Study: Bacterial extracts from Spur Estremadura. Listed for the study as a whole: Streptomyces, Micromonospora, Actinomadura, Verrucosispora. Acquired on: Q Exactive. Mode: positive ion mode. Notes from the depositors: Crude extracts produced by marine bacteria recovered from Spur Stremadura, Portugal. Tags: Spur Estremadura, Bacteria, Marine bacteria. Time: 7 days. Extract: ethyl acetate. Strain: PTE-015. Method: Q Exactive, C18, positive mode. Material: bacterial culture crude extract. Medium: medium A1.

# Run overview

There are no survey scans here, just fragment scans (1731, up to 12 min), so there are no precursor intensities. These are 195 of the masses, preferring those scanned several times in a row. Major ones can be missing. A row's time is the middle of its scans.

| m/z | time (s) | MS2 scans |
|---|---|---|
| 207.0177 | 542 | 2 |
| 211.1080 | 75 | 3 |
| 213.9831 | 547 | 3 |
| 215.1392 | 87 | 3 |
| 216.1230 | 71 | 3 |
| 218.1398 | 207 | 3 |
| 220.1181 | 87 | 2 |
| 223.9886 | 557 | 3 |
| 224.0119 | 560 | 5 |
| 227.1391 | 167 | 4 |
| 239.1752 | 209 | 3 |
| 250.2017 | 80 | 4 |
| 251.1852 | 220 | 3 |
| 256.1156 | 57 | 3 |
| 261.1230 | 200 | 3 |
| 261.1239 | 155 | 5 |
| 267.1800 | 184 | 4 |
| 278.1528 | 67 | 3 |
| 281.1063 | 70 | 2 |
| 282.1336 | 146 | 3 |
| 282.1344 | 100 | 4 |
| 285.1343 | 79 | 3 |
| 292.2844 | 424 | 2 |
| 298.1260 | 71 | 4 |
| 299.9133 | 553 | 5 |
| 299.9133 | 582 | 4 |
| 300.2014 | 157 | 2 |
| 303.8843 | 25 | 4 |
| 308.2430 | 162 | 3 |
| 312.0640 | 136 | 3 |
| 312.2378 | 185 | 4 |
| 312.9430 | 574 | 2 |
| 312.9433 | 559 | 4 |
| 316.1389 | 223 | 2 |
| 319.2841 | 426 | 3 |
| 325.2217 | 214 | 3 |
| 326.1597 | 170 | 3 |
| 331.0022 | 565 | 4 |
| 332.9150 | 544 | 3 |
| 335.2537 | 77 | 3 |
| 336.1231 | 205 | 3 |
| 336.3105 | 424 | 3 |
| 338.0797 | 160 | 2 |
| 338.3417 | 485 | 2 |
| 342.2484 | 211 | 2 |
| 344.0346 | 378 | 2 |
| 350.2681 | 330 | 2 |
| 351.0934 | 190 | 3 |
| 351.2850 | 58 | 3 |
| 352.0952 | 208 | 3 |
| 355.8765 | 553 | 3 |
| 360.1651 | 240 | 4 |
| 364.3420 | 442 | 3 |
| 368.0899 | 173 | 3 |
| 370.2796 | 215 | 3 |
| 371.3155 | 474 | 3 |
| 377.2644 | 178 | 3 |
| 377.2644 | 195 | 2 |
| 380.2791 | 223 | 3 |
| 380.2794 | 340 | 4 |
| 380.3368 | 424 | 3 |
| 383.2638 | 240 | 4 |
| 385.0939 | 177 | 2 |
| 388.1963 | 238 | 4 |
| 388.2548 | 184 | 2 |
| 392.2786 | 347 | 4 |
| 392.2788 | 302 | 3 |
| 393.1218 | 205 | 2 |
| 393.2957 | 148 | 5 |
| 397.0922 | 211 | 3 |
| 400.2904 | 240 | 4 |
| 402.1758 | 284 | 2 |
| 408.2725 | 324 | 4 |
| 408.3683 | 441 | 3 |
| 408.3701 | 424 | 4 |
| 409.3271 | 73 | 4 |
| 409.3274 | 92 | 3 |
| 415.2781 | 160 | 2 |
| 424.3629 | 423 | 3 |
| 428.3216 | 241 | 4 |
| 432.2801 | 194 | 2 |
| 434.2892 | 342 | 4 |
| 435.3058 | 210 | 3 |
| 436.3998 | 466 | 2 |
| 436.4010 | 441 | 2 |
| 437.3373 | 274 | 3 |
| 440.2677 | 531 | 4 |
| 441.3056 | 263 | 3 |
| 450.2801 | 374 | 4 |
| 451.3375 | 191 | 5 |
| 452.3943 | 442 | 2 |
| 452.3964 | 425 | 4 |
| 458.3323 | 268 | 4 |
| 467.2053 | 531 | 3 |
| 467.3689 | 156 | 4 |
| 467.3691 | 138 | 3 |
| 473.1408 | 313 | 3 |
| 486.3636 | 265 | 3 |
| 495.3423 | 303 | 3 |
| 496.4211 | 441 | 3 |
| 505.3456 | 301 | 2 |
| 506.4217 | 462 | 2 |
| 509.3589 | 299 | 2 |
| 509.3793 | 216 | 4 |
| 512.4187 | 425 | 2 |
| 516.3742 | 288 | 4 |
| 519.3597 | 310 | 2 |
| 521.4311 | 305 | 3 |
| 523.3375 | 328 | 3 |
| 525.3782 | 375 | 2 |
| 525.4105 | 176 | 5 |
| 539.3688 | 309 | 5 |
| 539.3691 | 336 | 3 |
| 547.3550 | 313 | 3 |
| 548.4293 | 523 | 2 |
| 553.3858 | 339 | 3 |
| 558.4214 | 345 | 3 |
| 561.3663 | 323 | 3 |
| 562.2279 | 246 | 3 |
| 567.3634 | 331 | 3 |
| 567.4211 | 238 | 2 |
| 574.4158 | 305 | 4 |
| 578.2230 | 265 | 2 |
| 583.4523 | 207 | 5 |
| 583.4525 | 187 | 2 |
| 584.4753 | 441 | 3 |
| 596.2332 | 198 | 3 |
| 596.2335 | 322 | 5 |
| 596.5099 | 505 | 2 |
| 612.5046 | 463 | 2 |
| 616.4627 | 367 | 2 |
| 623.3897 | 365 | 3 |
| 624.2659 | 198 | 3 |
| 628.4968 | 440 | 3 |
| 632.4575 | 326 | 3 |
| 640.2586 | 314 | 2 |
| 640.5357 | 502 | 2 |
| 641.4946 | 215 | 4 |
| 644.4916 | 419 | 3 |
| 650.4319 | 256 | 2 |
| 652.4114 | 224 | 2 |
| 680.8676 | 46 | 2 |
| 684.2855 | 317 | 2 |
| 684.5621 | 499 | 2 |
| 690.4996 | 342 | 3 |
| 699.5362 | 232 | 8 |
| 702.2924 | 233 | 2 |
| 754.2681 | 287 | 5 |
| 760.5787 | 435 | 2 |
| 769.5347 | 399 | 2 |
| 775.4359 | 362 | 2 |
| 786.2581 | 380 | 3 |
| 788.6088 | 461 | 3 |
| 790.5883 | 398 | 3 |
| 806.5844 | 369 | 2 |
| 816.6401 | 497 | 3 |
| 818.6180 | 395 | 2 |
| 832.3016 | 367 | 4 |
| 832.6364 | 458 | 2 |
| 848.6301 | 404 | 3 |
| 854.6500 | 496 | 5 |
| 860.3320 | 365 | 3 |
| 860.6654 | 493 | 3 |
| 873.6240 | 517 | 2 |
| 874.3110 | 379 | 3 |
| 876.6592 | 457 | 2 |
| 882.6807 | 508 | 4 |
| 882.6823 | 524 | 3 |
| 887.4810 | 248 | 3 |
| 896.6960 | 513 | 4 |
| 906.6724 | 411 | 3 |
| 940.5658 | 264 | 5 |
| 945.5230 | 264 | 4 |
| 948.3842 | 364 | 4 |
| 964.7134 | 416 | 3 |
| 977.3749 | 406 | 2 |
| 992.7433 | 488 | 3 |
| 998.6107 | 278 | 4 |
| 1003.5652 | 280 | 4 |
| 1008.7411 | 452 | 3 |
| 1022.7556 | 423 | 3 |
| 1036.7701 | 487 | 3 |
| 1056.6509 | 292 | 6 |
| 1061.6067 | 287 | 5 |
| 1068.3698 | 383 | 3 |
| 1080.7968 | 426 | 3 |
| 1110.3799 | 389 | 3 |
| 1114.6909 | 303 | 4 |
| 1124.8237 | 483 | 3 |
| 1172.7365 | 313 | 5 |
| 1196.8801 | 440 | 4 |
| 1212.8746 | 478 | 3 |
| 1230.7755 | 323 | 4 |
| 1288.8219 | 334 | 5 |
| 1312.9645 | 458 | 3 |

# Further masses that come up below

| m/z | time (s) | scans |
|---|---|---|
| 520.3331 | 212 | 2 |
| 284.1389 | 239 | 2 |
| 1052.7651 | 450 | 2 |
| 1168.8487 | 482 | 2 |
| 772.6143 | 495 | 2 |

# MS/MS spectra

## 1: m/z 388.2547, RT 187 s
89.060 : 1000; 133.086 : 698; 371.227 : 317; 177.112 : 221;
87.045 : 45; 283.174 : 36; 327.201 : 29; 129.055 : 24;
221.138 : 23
[M+NH4]+ of C16H34O9: Octaethylene glycol, OCCOCCOCCOCCOCCOCCOCCOCCO. Likely class: Organooxygen compounds.
Peak formulas, by exact mass: 371.227 C16H35O9+ (loss of NH3) | 177.112 C8H17O4+ from *CCOCCOCCOCCO | 133.086 C6H13O3+ from *CCOCCOCCO | 89.060 C4H9O2+ from *CCOCCO | 87.045 C4H7O2+
Candidates for C16H34O9 [M+NH4]+, with the chance of each: Octaethylene glycol, OCCOCCOCCOCCOCCOCCOCCOCCO 0.91 | other 0.09

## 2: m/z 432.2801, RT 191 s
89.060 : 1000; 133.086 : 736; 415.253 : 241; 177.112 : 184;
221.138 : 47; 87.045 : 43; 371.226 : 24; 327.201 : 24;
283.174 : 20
Likely Nonaethylene glycol, OCCOCCOCCOCCOCCOCCOCCOCCOCCO (C18H38O10, [M+NH4]+).
Peak formulas, by exact mass: 415.253 C18H39O10+ (loss of NH3) | 221.138 C10H21O5+ from *CCOCCOCCOCCOCCO | 177.112 C8H17O4+ from *CCOCCOCCOCCO | 133.086 C6H13O3+ from *CCOCCOCCO | 89.060 C4H9O2+ from *CCOCCO | 87.045 C4H7O2+
Candidates for C18H38O10 [M+NH4]+, with the chance of each: Nonaethylene glycol, OCCOCCOCCOCCOCCOCCOCCOCCOCCO 0.88 | other 0.12

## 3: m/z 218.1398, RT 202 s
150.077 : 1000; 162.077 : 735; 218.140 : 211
Tentatively 9-methyl-N-(3-methylbut-2-enyl)purin-6-amine, CC(C)=CCNc1ncnc2c1ncn2C (C11H15N5, [M+H]+).
Peak formulas, by exact mass: 218.140 C11H16N5+ (precursor) | 162.077 C7H8N5+ (loss of C4H8) | 150.077 C6H8N5+ (loss of C5H8)
Candidates for C11H15N5 [M+H]+, with the chance of each: 9-methyl-N-(3-methylbut-2-enyl)purin-6-amine, CC(C)=CCNc1ncnc2c1ncn2C 0.51 | CC(C)=CCNc1ncnc2c1cnn2C 0.07 | 7-methyl-N-(3-methylbut-2-enyl)purin-6-amine, CC(C)=CCNc1ncnc2ncn(C)c12 0.07 | other 0.35

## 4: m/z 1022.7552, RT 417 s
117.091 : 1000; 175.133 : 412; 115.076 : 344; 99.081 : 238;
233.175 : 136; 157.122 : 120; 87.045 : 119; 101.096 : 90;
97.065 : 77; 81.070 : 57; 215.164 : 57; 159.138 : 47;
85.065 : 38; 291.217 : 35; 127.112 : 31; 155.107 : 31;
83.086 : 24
Tentatively CC(O)COC(C)COC(C)COC(C)COC(C)COC(C)COC(C)COC(C)COC(C)COC(C)COC(C)COC(C)COC(C)COC(C)COC(C)COC(C)COC(C)CO (C51H104O18, [M+NH4]+).
Peak formulas, by exact mass: 233.175 C12H25O4+ | 215.164 C12H23O3+ | 175.133 C9H19O3+ | 159.138 C9H19O2+ | 157.122 C9H17O2+ | 117.091 C6H13O2+ | 115.076 C6H11O2+ | 101.096 C6H13O+ | 99.081 C6H11O+ | 97.065 C6H9O+ | 87.045 C4H7O2+ | 81.070 C6H9+
Candidates for C51H104O18 [M+NH4]+, with the chance of each: CC(O)COC(C)COC(C)COC(C)COC(C)COC(C)COC(C)COC(C)COC(C)COC(C)COC(C)COC(C)COC(C)COC(C)COC(C)COC(C)COC(C)CO 0.60 | other 0.40

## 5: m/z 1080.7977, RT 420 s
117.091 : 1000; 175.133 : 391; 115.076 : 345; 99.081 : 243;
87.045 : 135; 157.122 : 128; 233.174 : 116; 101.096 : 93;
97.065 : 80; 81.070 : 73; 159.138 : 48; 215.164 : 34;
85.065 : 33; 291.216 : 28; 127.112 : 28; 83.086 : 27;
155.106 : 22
Tentatively CC(O)COC(C)COC(C)COC(C)COC(C)COC(C)COC(C)COC(C)COC(C)COC(C)COC(C)COC(C)COC(C)COC(C)COC(C)COC(C)COC(C)COC(C)CO (C54H110O19, [M+NH4]+). Likely class: Organooxygen compounds.
Peak formulas, by exact mass: 233.174 C12H25O4+ | 175.133 C9H19O3+ | 159.138 C9H19O2+ | 157.122 C9H17O2+ | 117.091 C6H13O2+ | 115.076 C6H11O2+ | 101.096 C6H13O+ | 99.081 C6H11O+ | 97.065 C6H9O+ | 87.045 C4H7O2+ | 81.070 C6H9+
Candidates for C54H110O19 [M+NH4]+, with the chance of each: CC(O)COC(C)COC(C)COC(C)COC(C)COC(C)COC(C)COC(C)COC(C)COC(C)COC(C)COC(C)COC(C)COC(C)COC(C)COC(C)COC(C)COC(C)CO 0.64 | other 0.36

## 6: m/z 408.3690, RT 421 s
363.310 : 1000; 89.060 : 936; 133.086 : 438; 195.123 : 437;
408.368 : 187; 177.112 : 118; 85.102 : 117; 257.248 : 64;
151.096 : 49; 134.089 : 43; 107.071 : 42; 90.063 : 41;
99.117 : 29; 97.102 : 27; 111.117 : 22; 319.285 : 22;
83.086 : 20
Tentatively 2-[2-[2-(2-tetradecoxyethoxy)ethoxy]ethoxy]ethanol, CCCCCCCCCCCCCCOCCOCCOCCOCCO or a related isomer (C22H46O5, [M+NH4]+).
Peak formulas, by exact mass: 408.368 C22H50NO5+ (precursor) | 363.310 C20H43O5+ (loss of C2H7N) | 195.123 C8H19O5+ | 151.096 C6H15O4+ | 107.071 C4H11O3+ | 85.102 C6H13+

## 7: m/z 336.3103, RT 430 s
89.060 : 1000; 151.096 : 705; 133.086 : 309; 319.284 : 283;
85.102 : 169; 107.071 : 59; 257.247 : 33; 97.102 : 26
Tentatively Triethylene Glycol Monododecyl Ether, CCCCCCCCCCCCOCCOCCOCCO or a related isomer (C18H38O4, [M+NH4]+). Likely class: Organooxygen compounds.
Peak formulas, by exact mass: 319.284 C18H39O4+ (loss of NH3) | 151.096 C6H15O4+ (loss of C12H27N) | 107.071 C4H11O3+ | 85.102 C6H13+

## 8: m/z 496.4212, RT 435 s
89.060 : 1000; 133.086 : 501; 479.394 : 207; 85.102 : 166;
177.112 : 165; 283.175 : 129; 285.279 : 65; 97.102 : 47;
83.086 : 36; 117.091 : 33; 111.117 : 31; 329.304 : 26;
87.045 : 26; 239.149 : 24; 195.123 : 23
Tentatively 3,6,9,12,15,18-Hexaoxadotriacontan-1-ol, CCCCCCCCCCCCCCOCCOCCOCCOCCOCCOCCO or a related isomer (C26H54O7, [M+NH4]+). Likely class: Organooxygen compounds.
Peak formulas, by exact mass: 479.394 C26H55O7+ (loss of NH3) | 283.175 C12H27O7+ | 97.102 C7H13+ | 85.102 C6H13+

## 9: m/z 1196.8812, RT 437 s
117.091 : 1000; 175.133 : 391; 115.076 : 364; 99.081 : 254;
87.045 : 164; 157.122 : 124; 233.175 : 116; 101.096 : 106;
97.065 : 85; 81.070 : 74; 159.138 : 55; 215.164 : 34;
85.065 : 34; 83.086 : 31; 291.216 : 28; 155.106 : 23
Tentatively CC(O)COC(C)COC(C)COC(C)COC(C)COC(C)COC(C)COC(C)COC(C)COC(C)COC(C)COC(C)COC(C)COC(C)COC(C)COC(C)COC(C)COC(C)COC(C)COC(C)CO (C60H122O21, [M+NH4]+).
Peak formulas, by exact mass: 233.175 C12H25O4+ | 175.133 C9H19O3+ | 159.138 C9H19O2+ | 157.122 C9H17O2+ | 117.091 C6H13O2+ | 115.076 C6H11O2+ | 101.096 C6H13O+ | 99.081 C6H11O+ | 97.065 C6H9O+ | 87.045 C4H7O2+ | 81.070 C6H9+
Candidates for C60H122O21 [M+NH4]+, with the chance of each: CC(O)COC(C)COC(C)COC(C)COC(C)COC(C)COC(C)COC(C)COC(C)COC(C)COC(C)COC(C)COC(C)COC(C)COC(C)COC(C)COC(C)COC(C)COC(C)COC(C)CO 0.66 | other 0.34

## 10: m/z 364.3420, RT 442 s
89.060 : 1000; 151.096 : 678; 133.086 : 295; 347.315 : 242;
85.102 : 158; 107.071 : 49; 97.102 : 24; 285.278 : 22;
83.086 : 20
Tentatively 2-[2-(2-tetradecoxyethoxy)ethoxy]ethanol, CCCCCCCCCCCCCCOCCOCCOCCO or a related isomer (C20H42O4, [M+NH4]+). Likely class: Organooxygen compounds.
Peak formulas, by exact mass: 347.315 C20H43O4+ (loss of NH3) | 151.096 C6H15O4+ | 107.071 C4H11O3+ | 85.102 C6H13+

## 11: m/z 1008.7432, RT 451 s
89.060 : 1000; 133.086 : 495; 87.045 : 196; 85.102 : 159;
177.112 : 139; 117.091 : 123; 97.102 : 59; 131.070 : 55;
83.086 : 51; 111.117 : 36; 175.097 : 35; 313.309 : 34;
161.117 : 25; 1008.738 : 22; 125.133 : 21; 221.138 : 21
Tentatively CCCCCCCCCCCCCCCCOCCOCCOCCOCCOCCOCCOCCOCCOCCOCCOCCOCCOCCOCCOCCOCCOCCO or a related isomer (C50H102O18, [M+NH4]+).
Peak formulas, by exact mass: 1008.738 C50H106NO18+ (precursor) | 177.112 C8H17O4+ | 133.086 C6H13O3+ | 131.070 C6H11O3+ | 117.091 C6H13O2+ | 97.102 C7H13+ | 89.060 C4H9O2+ | 87.045 C4H7O2+ | 85.102 C6H13+ | 83.086 C6H11+

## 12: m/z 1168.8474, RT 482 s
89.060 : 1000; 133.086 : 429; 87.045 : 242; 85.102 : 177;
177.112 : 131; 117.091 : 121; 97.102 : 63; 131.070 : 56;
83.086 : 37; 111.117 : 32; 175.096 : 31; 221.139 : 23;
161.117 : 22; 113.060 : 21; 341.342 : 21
Tentatively CCCCCCCCCCCCCCCCCCOCCOCCOCCOCCOCCOCCOCCOCCOCCOCCOCCOCCOCCOCCOCCOCCOCCOCCOCCOCCO or a related isomer (C58H118O21, [M+NH4]+).
Peak formulas, by exact mass: 177.112 C8H17O4+ | 133.086 C6H13O3+ | 131.070 C6H11O3+ | 117.091 C6H13O2+ | 97.102 C7H13+ | 89.060 C4H9O2+ | 87.045 C4H7O2+ | 85.102 C6H13+

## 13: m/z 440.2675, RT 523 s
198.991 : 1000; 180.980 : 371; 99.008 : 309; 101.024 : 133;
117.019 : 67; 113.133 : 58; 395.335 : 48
Tentatively Docusate, CCCCC(CC)COC(=O)CC(C(=O)OCC(CC)CCCC)S(=O)(=O)O (C20H38O7S, [M+NH4]+).
Peak formulas, by exact mass: 198.991 C4H7O7S+ | 180.980 C4H5O6S+ | 117.019 C4H5O4+ | 113.133 C8H17+ | 101.024 C4H5O3+ | 99.008 C4H3O3+
Candidates for C20H38O7S [M+NH4]+, with the chance of each: Docusate, CCCCC(CC)COC(=O)CC(C(=O)OCC(CC)CCCC)S(=O)(=O)O 0.52 | 1,4-di(octan-3-yloxy)-1,4-dioxobutane-2-sulfonic acid, CCCCCC(CC)OC(=O)CC(C(=O)OC(CC)CCCCC)S(=O)(=O)O 0.04 | 1,4-dioctoxy-1,4-dioxobutane-2-sulfonic acid, CCCCCCCCOC(=O)CC(C(=O)OCCCCCCCC)S(=O)(=O)O 0.03 | other 0.41

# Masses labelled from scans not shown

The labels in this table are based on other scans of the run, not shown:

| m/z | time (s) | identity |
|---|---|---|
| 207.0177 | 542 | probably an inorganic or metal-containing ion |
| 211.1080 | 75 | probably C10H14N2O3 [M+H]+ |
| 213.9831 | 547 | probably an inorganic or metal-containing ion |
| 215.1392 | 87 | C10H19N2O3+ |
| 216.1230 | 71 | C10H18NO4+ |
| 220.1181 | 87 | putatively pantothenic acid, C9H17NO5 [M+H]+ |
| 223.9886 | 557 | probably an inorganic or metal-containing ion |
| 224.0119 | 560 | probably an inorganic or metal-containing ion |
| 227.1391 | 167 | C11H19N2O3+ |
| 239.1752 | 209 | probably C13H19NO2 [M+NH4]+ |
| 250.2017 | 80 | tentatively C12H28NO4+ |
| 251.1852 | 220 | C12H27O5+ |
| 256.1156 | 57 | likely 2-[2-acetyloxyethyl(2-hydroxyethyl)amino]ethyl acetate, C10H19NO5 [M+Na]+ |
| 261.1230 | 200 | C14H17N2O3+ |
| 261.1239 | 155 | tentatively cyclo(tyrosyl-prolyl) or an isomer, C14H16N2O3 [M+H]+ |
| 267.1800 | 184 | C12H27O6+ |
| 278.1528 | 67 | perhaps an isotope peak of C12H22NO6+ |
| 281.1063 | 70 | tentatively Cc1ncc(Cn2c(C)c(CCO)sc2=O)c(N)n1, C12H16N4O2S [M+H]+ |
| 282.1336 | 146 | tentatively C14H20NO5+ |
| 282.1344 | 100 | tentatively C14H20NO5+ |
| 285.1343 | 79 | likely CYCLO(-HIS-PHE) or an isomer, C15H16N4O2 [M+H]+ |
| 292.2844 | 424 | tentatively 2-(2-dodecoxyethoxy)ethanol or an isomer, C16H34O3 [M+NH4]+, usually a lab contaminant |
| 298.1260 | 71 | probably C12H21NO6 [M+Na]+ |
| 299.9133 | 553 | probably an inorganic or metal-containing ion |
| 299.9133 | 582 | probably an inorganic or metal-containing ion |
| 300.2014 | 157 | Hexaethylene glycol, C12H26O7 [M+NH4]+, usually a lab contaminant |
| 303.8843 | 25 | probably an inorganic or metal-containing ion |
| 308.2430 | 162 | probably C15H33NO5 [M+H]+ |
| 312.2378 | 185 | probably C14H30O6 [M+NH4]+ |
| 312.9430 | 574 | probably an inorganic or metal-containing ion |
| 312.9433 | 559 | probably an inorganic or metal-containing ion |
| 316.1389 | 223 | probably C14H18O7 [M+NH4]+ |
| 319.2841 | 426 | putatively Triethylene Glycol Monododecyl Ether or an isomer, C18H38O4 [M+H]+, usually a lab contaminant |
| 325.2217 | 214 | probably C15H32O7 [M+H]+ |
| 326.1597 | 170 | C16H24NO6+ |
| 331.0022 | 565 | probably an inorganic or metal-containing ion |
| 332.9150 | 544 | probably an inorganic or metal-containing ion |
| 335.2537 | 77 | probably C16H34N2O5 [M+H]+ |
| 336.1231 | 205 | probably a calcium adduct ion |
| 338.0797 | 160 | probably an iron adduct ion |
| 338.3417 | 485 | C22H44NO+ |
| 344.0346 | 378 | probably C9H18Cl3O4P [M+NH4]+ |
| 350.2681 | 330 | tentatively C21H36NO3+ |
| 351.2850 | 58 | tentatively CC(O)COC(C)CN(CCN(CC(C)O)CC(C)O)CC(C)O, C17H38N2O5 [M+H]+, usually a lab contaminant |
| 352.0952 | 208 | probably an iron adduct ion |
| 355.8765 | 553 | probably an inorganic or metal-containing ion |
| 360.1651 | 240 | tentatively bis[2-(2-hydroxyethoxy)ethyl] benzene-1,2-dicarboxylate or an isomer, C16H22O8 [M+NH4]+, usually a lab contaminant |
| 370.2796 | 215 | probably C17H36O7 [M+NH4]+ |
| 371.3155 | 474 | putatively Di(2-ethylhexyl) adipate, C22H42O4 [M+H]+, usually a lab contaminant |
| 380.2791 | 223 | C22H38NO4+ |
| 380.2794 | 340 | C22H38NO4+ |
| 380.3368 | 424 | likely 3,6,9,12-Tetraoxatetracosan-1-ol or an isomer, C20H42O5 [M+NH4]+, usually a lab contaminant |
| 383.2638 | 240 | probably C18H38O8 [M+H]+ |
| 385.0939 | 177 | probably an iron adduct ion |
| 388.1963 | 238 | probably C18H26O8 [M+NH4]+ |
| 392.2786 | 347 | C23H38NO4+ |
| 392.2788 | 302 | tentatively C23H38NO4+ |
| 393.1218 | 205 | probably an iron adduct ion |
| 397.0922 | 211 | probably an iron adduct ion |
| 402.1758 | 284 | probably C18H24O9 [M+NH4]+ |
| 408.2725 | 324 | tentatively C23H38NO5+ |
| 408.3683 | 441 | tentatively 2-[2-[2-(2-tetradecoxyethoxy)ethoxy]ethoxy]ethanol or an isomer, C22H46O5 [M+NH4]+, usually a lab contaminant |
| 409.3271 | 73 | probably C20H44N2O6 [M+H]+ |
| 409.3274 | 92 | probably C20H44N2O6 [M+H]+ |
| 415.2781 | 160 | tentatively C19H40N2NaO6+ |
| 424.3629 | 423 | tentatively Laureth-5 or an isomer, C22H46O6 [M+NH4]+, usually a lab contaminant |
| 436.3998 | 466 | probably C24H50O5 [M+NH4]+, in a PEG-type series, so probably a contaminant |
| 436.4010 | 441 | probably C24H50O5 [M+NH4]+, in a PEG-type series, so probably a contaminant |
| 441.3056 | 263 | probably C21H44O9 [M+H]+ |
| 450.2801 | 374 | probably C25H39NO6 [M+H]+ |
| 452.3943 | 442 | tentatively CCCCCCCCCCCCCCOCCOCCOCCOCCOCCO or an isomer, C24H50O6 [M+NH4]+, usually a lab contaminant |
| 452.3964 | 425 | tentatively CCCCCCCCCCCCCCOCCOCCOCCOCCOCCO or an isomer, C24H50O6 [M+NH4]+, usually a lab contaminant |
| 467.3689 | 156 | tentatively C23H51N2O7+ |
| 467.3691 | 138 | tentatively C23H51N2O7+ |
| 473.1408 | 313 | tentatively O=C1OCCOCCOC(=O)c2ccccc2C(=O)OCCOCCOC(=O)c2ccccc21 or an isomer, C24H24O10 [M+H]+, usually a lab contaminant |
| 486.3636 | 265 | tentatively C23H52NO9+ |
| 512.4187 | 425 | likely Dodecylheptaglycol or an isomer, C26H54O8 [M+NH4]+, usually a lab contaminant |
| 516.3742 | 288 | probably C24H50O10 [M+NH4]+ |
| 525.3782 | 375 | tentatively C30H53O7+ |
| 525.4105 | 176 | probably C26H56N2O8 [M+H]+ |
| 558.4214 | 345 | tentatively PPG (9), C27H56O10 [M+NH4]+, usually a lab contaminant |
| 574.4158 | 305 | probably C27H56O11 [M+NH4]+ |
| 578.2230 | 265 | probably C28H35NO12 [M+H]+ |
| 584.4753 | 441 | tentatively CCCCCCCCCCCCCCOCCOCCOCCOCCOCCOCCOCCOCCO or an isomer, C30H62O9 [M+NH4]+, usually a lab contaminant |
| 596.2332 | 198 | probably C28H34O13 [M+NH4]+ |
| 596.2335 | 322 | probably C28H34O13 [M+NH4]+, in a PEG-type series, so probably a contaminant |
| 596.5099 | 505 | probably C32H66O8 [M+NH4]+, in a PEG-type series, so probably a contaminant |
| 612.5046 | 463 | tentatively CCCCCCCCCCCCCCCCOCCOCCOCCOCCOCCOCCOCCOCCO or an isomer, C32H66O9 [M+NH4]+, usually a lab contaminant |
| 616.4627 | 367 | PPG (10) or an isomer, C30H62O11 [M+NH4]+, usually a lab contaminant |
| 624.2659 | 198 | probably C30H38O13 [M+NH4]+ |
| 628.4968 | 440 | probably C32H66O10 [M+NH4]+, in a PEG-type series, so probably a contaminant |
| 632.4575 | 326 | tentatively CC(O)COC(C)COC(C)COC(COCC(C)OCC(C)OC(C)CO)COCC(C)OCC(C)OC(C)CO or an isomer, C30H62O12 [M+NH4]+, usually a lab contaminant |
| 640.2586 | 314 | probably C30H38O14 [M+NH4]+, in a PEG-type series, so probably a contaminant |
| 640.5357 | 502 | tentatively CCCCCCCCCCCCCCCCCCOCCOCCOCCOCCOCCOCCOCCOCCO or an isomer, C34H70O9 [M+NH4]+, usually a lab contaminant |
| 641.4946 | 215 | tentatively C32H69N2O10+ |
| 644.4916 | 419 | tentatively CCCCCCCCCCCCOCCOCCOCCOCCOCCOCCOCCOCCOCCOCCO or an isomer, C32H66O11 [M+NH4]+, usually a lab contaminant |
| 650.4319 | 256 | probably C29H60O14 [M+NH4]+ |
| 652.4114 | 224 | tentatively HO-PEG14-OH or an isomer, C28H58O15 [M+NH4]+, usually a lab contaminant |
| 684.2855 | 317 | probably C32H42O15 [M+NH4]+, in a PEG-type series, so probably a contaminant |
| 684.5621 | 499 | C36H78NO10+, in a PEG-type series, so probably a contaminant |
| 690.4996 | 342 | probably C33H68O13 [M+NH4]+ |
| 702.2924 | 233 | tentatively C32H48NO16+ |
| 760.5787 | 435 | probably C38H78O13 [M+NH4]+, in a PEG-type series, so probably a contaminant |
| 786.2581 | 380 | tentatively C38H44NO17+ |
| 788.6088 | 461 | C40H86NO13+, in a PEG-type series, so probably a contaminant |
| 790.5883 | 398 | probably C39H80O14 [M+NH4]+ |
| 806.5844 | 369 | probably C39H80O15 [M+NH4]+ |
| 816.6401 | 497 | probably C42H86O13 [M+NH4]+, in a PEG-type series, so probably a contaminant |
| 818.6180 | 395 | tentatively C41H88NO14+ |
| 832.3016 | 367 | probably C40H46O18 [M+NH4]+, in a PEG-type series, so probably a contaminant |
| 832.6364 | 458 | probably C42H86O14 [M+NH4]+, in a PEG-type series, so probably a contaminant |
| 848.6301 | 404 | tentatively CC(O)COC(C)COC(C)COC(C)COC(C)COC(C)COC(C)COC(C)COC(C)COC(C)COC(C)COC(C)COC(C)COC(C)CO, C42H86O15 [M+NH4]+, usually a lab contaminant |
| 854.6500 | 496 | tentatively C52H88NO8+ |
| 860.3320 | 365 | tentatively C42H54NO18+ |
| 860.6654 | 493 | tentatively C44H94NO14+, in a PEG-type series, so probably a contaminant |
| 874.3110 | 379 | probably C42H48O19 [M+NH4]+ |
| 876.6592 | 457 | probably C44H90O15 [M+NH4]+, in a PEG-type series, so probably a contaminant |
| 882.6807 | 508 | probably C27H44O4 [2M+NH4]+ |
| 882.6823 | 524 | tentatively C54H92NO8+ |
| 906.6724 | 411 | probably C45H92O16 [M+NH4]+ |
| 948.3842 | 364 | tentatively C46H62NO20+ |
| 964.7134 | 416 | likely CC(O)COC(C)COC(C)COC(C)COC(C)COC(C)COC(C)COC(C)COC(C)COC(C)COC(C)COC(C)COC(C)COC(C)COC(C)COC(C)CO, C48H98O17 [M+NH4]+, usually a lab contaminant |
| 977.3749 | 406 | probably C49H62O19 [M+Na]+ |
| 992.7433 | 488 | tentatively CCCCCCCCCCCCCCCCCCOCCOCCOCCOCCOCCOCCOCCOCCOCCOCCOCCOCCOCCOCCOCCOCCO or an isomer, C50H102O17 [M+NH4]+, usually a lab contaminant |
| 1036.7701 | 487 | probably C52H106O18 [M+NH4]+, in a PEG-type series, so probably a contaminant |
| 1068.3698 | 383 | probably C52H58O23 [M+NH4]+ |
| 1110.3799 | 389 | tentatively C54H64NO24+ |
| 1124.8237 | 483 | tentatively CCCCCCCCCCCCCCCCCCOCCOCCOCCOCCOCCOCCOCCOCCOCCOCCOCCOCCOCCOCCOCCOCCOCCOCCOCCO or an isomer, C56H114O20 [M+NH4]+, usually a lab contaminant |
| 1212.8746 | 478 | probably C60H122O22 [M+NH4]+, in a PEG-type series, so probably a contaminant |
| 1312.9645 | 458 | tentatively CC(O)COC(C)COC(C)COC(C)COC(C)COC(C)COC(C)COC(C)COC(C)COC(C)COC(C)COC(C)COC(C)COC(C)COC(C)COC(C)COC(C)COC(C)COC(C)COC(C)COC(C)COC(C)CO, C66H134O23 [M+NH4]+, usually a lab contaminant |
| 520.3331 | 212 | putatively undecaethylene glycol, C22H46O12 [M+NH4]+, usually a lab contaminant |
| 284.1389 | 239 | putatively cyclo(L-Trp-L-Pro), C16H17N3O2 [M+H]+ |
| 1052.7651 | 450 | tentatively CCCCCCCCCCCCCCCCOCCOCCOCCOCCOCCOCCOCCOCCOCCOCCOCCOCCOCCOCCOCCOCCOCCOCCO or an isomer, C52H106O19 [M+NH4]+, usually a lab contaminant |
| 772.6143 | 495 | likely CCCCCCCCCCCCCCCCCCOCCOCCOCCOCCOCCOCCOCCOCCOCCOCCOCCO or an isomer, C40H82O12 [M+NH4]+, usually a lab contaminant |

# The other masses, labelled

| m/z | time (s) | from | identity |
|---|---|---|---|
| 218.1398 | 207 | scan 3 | tentatively 9-methyl-N-(3-methylbut-2-enyl)purin-6-amine, C11H15N5 [M+H]+ |
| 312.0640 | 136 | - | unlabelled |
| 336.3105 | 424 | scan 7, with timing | probably [M+NH4]+ of the molecule that gives 319.2841 (putatively Triethylene Glycol Monododecyl Ether or an isomer), usually a lab contaminant |
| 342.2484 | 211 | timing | probably [M+NH4]+ of the molecule that gives 325.2217 (C15H32O7) |
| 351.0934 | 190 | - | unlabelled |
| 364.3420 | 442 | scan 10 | tentatively 2-[2-(2-tetradecoxyethoxy)ethoxy]ethanol or an isomer, C20H42O4 [M+NH4]+, usually a lab contaminant |
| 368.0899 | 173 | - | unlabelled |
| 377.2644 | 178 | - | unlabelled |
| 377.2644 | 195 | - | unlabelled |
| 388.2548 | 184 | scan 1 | Octaethylene glycol, C16H34O9 [M+NH4]+, usually a lab contaminant |
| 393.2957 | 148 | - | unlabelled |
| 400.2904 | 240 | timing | probably [M+NH4]+ of the molecule that gives 383.2638 (C18H38O8) |
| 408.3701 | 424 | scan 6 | tentatively 2-[2-[2-(2-tetradecoxyethoxy)ethoxy]ethoxy]ethanol or an isomer, C22H46O5 [M+NH4]+, usually a lab contaminant |
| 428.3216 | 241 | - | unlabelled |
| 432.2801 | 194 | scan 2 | likely Nonaethylene glycol, C18H38O10 [M+NH4]+, usually a lab contaminant |
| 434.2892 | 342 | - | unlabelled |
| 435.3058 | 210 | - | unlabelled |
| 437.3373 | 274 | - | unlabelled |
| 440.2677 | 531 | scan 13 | tentatively Docusate, C20H38O7S [M+NH4]+, usually a lab contaminant |
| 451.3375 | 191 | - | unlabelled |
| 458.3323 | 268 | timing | probably [M+NH4]+ of the molecule that gives 441.3056 (C21H44O9) |
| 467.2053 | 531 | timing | probably [M+2Na-H]+ of the molecule that gives 440.2677 (tentatively Docusate), usually a lab contaminant |
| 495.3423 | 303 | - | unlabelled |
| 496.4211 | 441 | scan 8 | tentatively 3,6,9,12,15,18-Hexaoxadotriacontan-1-ol or an isomer, C26H54O7 [M+NH4]+, usually a lab contaminant |
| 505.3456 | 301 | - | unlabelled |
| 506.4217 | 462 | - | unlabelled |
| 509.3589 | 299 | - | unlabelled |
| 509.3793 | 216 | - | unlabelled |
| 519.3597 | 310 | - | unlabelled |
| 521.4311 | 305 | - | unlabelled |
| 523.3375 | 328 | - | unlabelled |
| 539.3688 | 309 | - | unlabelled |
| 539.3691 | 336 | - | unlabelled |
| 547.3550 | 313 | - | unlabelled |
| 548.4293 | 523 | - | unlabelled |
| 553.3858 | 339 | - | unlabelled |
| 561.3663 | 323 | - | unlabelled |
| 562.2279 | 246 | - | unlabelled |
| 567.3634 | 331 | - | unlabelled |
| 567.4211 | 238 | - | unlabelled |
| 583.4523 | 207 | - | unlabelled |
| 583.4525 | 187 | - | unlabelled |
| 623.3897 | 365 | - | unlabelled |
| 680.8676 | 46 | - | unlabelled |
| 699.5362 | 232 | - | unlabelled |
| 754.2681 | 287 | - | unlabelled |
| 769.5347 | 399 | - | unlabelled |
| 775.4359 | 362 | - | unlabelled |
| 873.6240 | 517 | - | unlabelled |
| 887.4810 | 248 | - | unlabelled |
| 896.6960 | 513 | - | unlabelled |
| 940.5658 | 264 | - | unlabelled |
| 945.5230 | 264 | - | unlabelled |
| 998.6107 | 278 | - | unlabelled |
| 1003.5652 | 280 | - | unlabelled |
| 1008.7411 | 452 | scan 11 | tentatively CCCCCCCCCCCCCCCCOCCOCCOCCOCCOCCOCCOCCOCCOCCOCCOCCOCCOCCOCCOCCOCCOCCO or an isomer, C50H102O18 [M+NH4]+, usually a lab contaminant |
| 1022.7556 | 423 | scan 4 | tentatively CC(O)COC(C)COC(C)COC(C)COC(C)COC(C)COC(C)COC(C)COC(C)COC(C)COC(C)COC(C)COC(C)COC(C)COC(C)COC(C)COC(C)CO, C51H104O18 [M+NH4]+, usually a lab contaminant |
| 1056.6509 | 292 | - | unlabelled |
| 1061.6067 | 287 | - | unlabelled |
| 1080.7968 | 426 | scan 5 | tentatively CC(O)COC(C)COC(C)COC(C)COC(C)COC(C)COC(C)COC(C)COC(C)COC(C)COC(C)COC(C)COC(C)COC(C)COC(C)COC(C)COC(C)COC(C)CO, C54H110O19 [M+NH4]+, usually a lab contaminant |
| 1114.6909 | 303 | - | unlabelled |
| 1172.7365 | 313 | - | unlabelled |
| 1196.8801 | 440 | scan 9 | tentatively CC(O)COC(C)COC(C)COC(C)COC(C)COC(C)COC(C)COC(C)COC(C)COC(C)COC(C)COC(C)COC(C)COC(C)COC(C)COC(C)COC(C)COC(C)COC(C)COC(C)CO, C60H122O21 [M+NH4]+, usually a lab contaminant |
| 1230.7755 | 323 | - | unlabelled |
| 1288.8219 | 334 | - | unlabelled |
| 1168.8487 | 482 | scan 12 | tentatively CCCCCCCCCCCCCCCCCCOCCOCCOCCOCCOCCOCCOCCOCCOCCOCCOCCOCCOCCOCCOCCOCCOCCOCCOCCOCCO or an isomer, C58H118O21 [M+NH4]+, usually a lab contaminant |

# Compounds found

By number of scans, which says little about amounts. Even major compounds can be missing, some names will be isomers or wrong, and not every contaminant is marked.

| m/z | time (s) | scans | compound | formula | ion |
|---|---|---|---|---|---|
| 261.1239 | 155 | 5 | tentatively cyclo(tyrosyl-prolyl) or an isomer | C14H16N2O3 | [M+H]+ |
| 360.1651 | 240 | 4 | tentatively bis[2-(2-hydroxyethoxy)ethyl] benzene-1,2-dicarboxylate or an isomer, usually a lab contaminant | C16H22O8 | [M+NH4]+ |
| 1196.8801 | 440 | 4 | tentatively CC(O)COC(C)COC(C)COC(C)COC(C)COC(C)COC(C)COC(C)COC(C)COC(C)COC(C)COC(C)COC(C)COC(C)COC(C)COC(C)COC(C)COC(C)COC(C)COC(C)CO, usually a lab contaminant | C60H122O21 | [M+NH4]+ |
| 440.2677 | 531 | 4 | tentatively Docusate, usually a lab contaminant | C20H38O7S | [M+NH4]+ |
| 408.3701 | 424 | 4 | tentatively 2-[2-[2-(2-tetradecoxyethoxy)ethoxy]ethoxy]ethanol or an isomer, usually a lab contaminant | C22H46O5 | [M+NH4]+ |
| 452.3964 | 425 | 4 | tentatively CCCCCCCCCCCCCCOCCOCCOCCOCCOCCO or an isomer, usually a lab contaminant | C24H50O6 | [M+NH4]+ |
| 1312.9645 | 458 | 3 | tentatively CC(O)COC(C)COC(C)COC(C)COC(C)COC(C)COC(C)COC(C)COC(C)COC(C)COC(C)COC(C)COC(C)COC(C)COC(C)COC(C)COC(C)COC(C)COC(C)COC(C)COC(C)COC(C)CO, usually a lab contaminant | C66H134O23 | [M+NH4]+ |
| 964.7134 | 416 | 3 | likely CC(O)COC(C)COC(C)COC(C)COC(C)COC(C)COC(C)COC(C)COC(C)COC(C)COC(C)COC(C)COC(C)COC(C)COC(C)COC(C)CO, usually a lab contaminant | C48H98O17 | [M+NH4]+ |
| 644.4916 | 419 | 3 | tentatively CCCCCCCCCCCCOCCOCCOCCOCCOCCOCCOCCOCCOCCOCCO or an isomer, usually a lab contaminant | C32H66O11 | [M+NH4]+ |
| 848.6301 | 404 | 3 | tentatively CC(O)COC(C)COC(C)COC(C)COC(C)COC(C)COC(C)COC(C)COC(C)COC(C)COC(C)COC(C)COC(C)COC(C)CO, usually a lab contaminant | C42H86O15 | [M+NH4]+ |
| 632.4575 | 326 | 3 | tentatively CC(O)COC(C)COC(C)COC(COCC(C)OCC(C)OC(C)CO)COCC(C)OCC(C)OC(C)CO or an isomer, usually a lab contaminant | C30H62O12 | [M+NH4]+ |
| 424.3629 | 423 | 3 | tentatively Laureth-5 or an isomer, usually a lab contaminant | C22H46O6 | [M+NH4]+ |
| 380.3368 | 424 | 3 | likely 3,6,9,12-Tetraoxatetracosan-1-ol or an isomer, usually a lab contaminant | C20H42O5 | [M+NH4]+ |
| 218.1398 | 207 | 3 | tentatively 9-methyl-N-(3-methylbut-2-enyl)purin-6-amine | C11H15N5 | [M+H]+ |
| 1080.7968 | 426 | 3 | tentatively CC(O)COC(C)COC(C)COC(C)COC(C)COC(C)COC(C)COC(C)COC(C)COC(C)COC(C)COC(C)COC(C)COC(C)COC(C)COC(C)COC(C)COC(C)CO, usually a lab contaminant | C54H110O19 | [M+NH4]+ |
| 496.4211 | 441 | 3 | tentatively 3,6,9,12,15,18-Hexaoxadotriacontan-1-ol or an isomer, usually a lab contaminant | C26H54O7 | [M+NH4]+ |
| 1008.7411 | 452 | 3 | tentatively CCCCCCCCCCCCCCCCOCCOCCOCCOCCOCCOCCOCCOCCOCCOCCOCCOCCOCCOCCOCCOCCOCCO or an isomer, usually a lab contaminant | C50H102O18 | [M+NH4]+ |
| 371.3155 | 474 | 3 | putatively Di(2-ethylhexyl) adipate, usually a lab contaminant | C22H42O4 | [M+H]+ |
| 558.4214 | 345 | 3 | tentatively PPG (9), usually a lab contaminant | C27H56O10 | [M+NH4]+ |
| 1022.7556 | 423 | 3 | tentatively CC(O)COC(C)COC(C)COC(C)COC(C)COC(C)COC(C)COC(C)COC(C)COC(C)COC(C)COC(C)COC(C)COC(C)COC(C)COC(C)COC(C)CO, usually a lab contaminant | C51H104O18 | [M+NH4]+ |
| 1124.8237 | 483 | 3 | tentatively CCCCCCCCCCCCCCCCCCOCCOCCOCCOCCOCCOCCOCCOCCOCCOCCOCCOCCOCCOCCOCCOCCOCCOCCOCCO or an isomer, usually a lab contaminant | C56H114O20 | [M+NH4]+ |
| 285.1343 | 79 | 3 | likely CYCLO(-HIS-PHE) or an isomer | C15H16N4O2 | [M+H]+ |
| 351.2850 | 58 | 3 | tentatively CC(O)COC(C)CN(CCN(CC(C)O)CC(C)O)CC(C)O, usually a lab contaminant | C17H38N2O5 | [M+H]+ |
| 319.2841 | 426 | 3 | putatively Triethylene Glycol Monododecyl Ether or an isomer, usually a lab contaminant | C18H38O4 | [M+H]+ |
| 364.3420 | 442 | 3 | tentatively 2-[2-(2-tetradecoxyethoxy)ethoxy]ethanol or an isomer, usually a lab contaminant | C20H42O4 | [M+NH4]+ |
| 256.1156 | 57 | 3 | likely 2-[2-acetyloxyethyl(2-hydroxyethyl)amino]ethyl acetate | C10H19NO5 | [M+Na]+ |
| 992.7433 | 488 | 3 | tentatively CCCCCCCCCCCCCCCCCCOCCOCCOCCOCCOCCOCCOCCOCCOCCOCCOCCOCCOCCOCCOCCOCCO or an isomer, usually a lab contaminant | C50H102O17 | [M+NH4]+ |
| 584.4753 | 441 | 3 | tentatively CCCCCCCCCCCCCCOCCOCCOCCOCCOCCOCCOCCOCCO or an isomer, usually a lab contaminant | C30H62O9 | [M+NH4]+ |
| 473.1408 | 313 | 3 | tentatively O=C1OCCOCCOC(=O)c2ccccc2C(=O)OCCOCCOC(=O)c2ccccc21 or an isomer, usually a lab contaminant | C24H24O10 | [M+H]+ |
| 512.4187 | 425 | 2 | likely Dodecylheptaglycol or an isomer, usually a lab contaminant | C26H54O8 | [M+NH4]+ |
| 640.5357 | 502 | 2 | tentatively CCCCCCCCCCCCCCCCCCOCCOCCOCCOCCOCCOCCOCCOCCO or an isomer, usually a lab contaminant | C34H70O9 | [M+NH4]+ |
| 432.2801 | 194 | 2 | likely Nonaethylene glycol, usually a lab contaminant | C18H38O10 | [M+NH4]+ |
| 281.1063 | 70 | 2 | tentatively Cc1ncc(Cn2c(C)c(CCO)sc2=O)c(N)n1 | C12H16N4O2S | [M+H]+ |
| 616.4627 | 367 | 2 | PPG (10) or an isomer, usually a lab contaminant | C30H62O11 | [M+NH4]+ |
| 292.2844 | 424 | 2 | tentatively 2-(2-dodecoxyethoxy)ethanol or an isomer, usually a lab contaminant | C16H34O3 | [M+NH4]+ |
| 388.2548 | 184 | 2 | Octaethylene glycol, usually a lab contaminant | C16H34O9 | [M+NH4]+ |
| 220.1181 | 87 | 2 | putatively pantothenic acid | C9H17NO5 | [M+H]+ |
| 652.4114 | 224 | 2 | tentatively HO-PEG14-OH or an isomer, usually a lab contaminant | C28H58O15 | [M+NH4]+ |
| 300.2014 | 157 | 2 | Hexaethylene glycol, usually a lab contaminant | C12H26O7 | [M+NH4]+ |
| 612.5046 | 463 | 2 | tentatively CCCCCCCCCCCCCCCCOCCOCCOCCOCCOCCOCCOCCOCCO or an isomer, usually a lab contaminant | C32H66O9 | [M+NH4]+ |
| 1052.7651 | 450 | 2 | tentatively CCCCCCCCCCCCCCCCOCCOCCOCCOCCOCCOCCOCCOCCOCCOCCOCCOCCOCCOCCOCCOCCOCCOCCO or an isomer, usually a lab contaminant | C52H106O19 | [M+NH4]+ |
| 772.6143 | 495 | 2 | likely CCCCCCCCCCCCCCCCCCOCCOCCOCCOCCOCCOCCOCCOCCOCCOCCOCCO or an isomer, usually a lab contaminant | C40H82O12 | [M+NH4]+ |
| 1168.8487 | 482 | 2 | tentatively CCCCCCCCCCCCCCCCCCOCCOCCOCCOCCOCCOCCOCCOCCOCCOCCOCCOCCOCCOCCOCCOCCOCCOCCOCCOCCO or an isomer, usually a lab contaminant | C58H118O21 | [M+NH4]+ |
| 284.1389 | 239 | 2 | putatively cyclo(L-Trp-L-Pro) | C16H17N3O2 | [M+H]+ |
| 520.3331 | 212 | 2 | putatively undecaethylene glycol, usually a lab contaminant | C22H46O12 | [M+NH4]+ |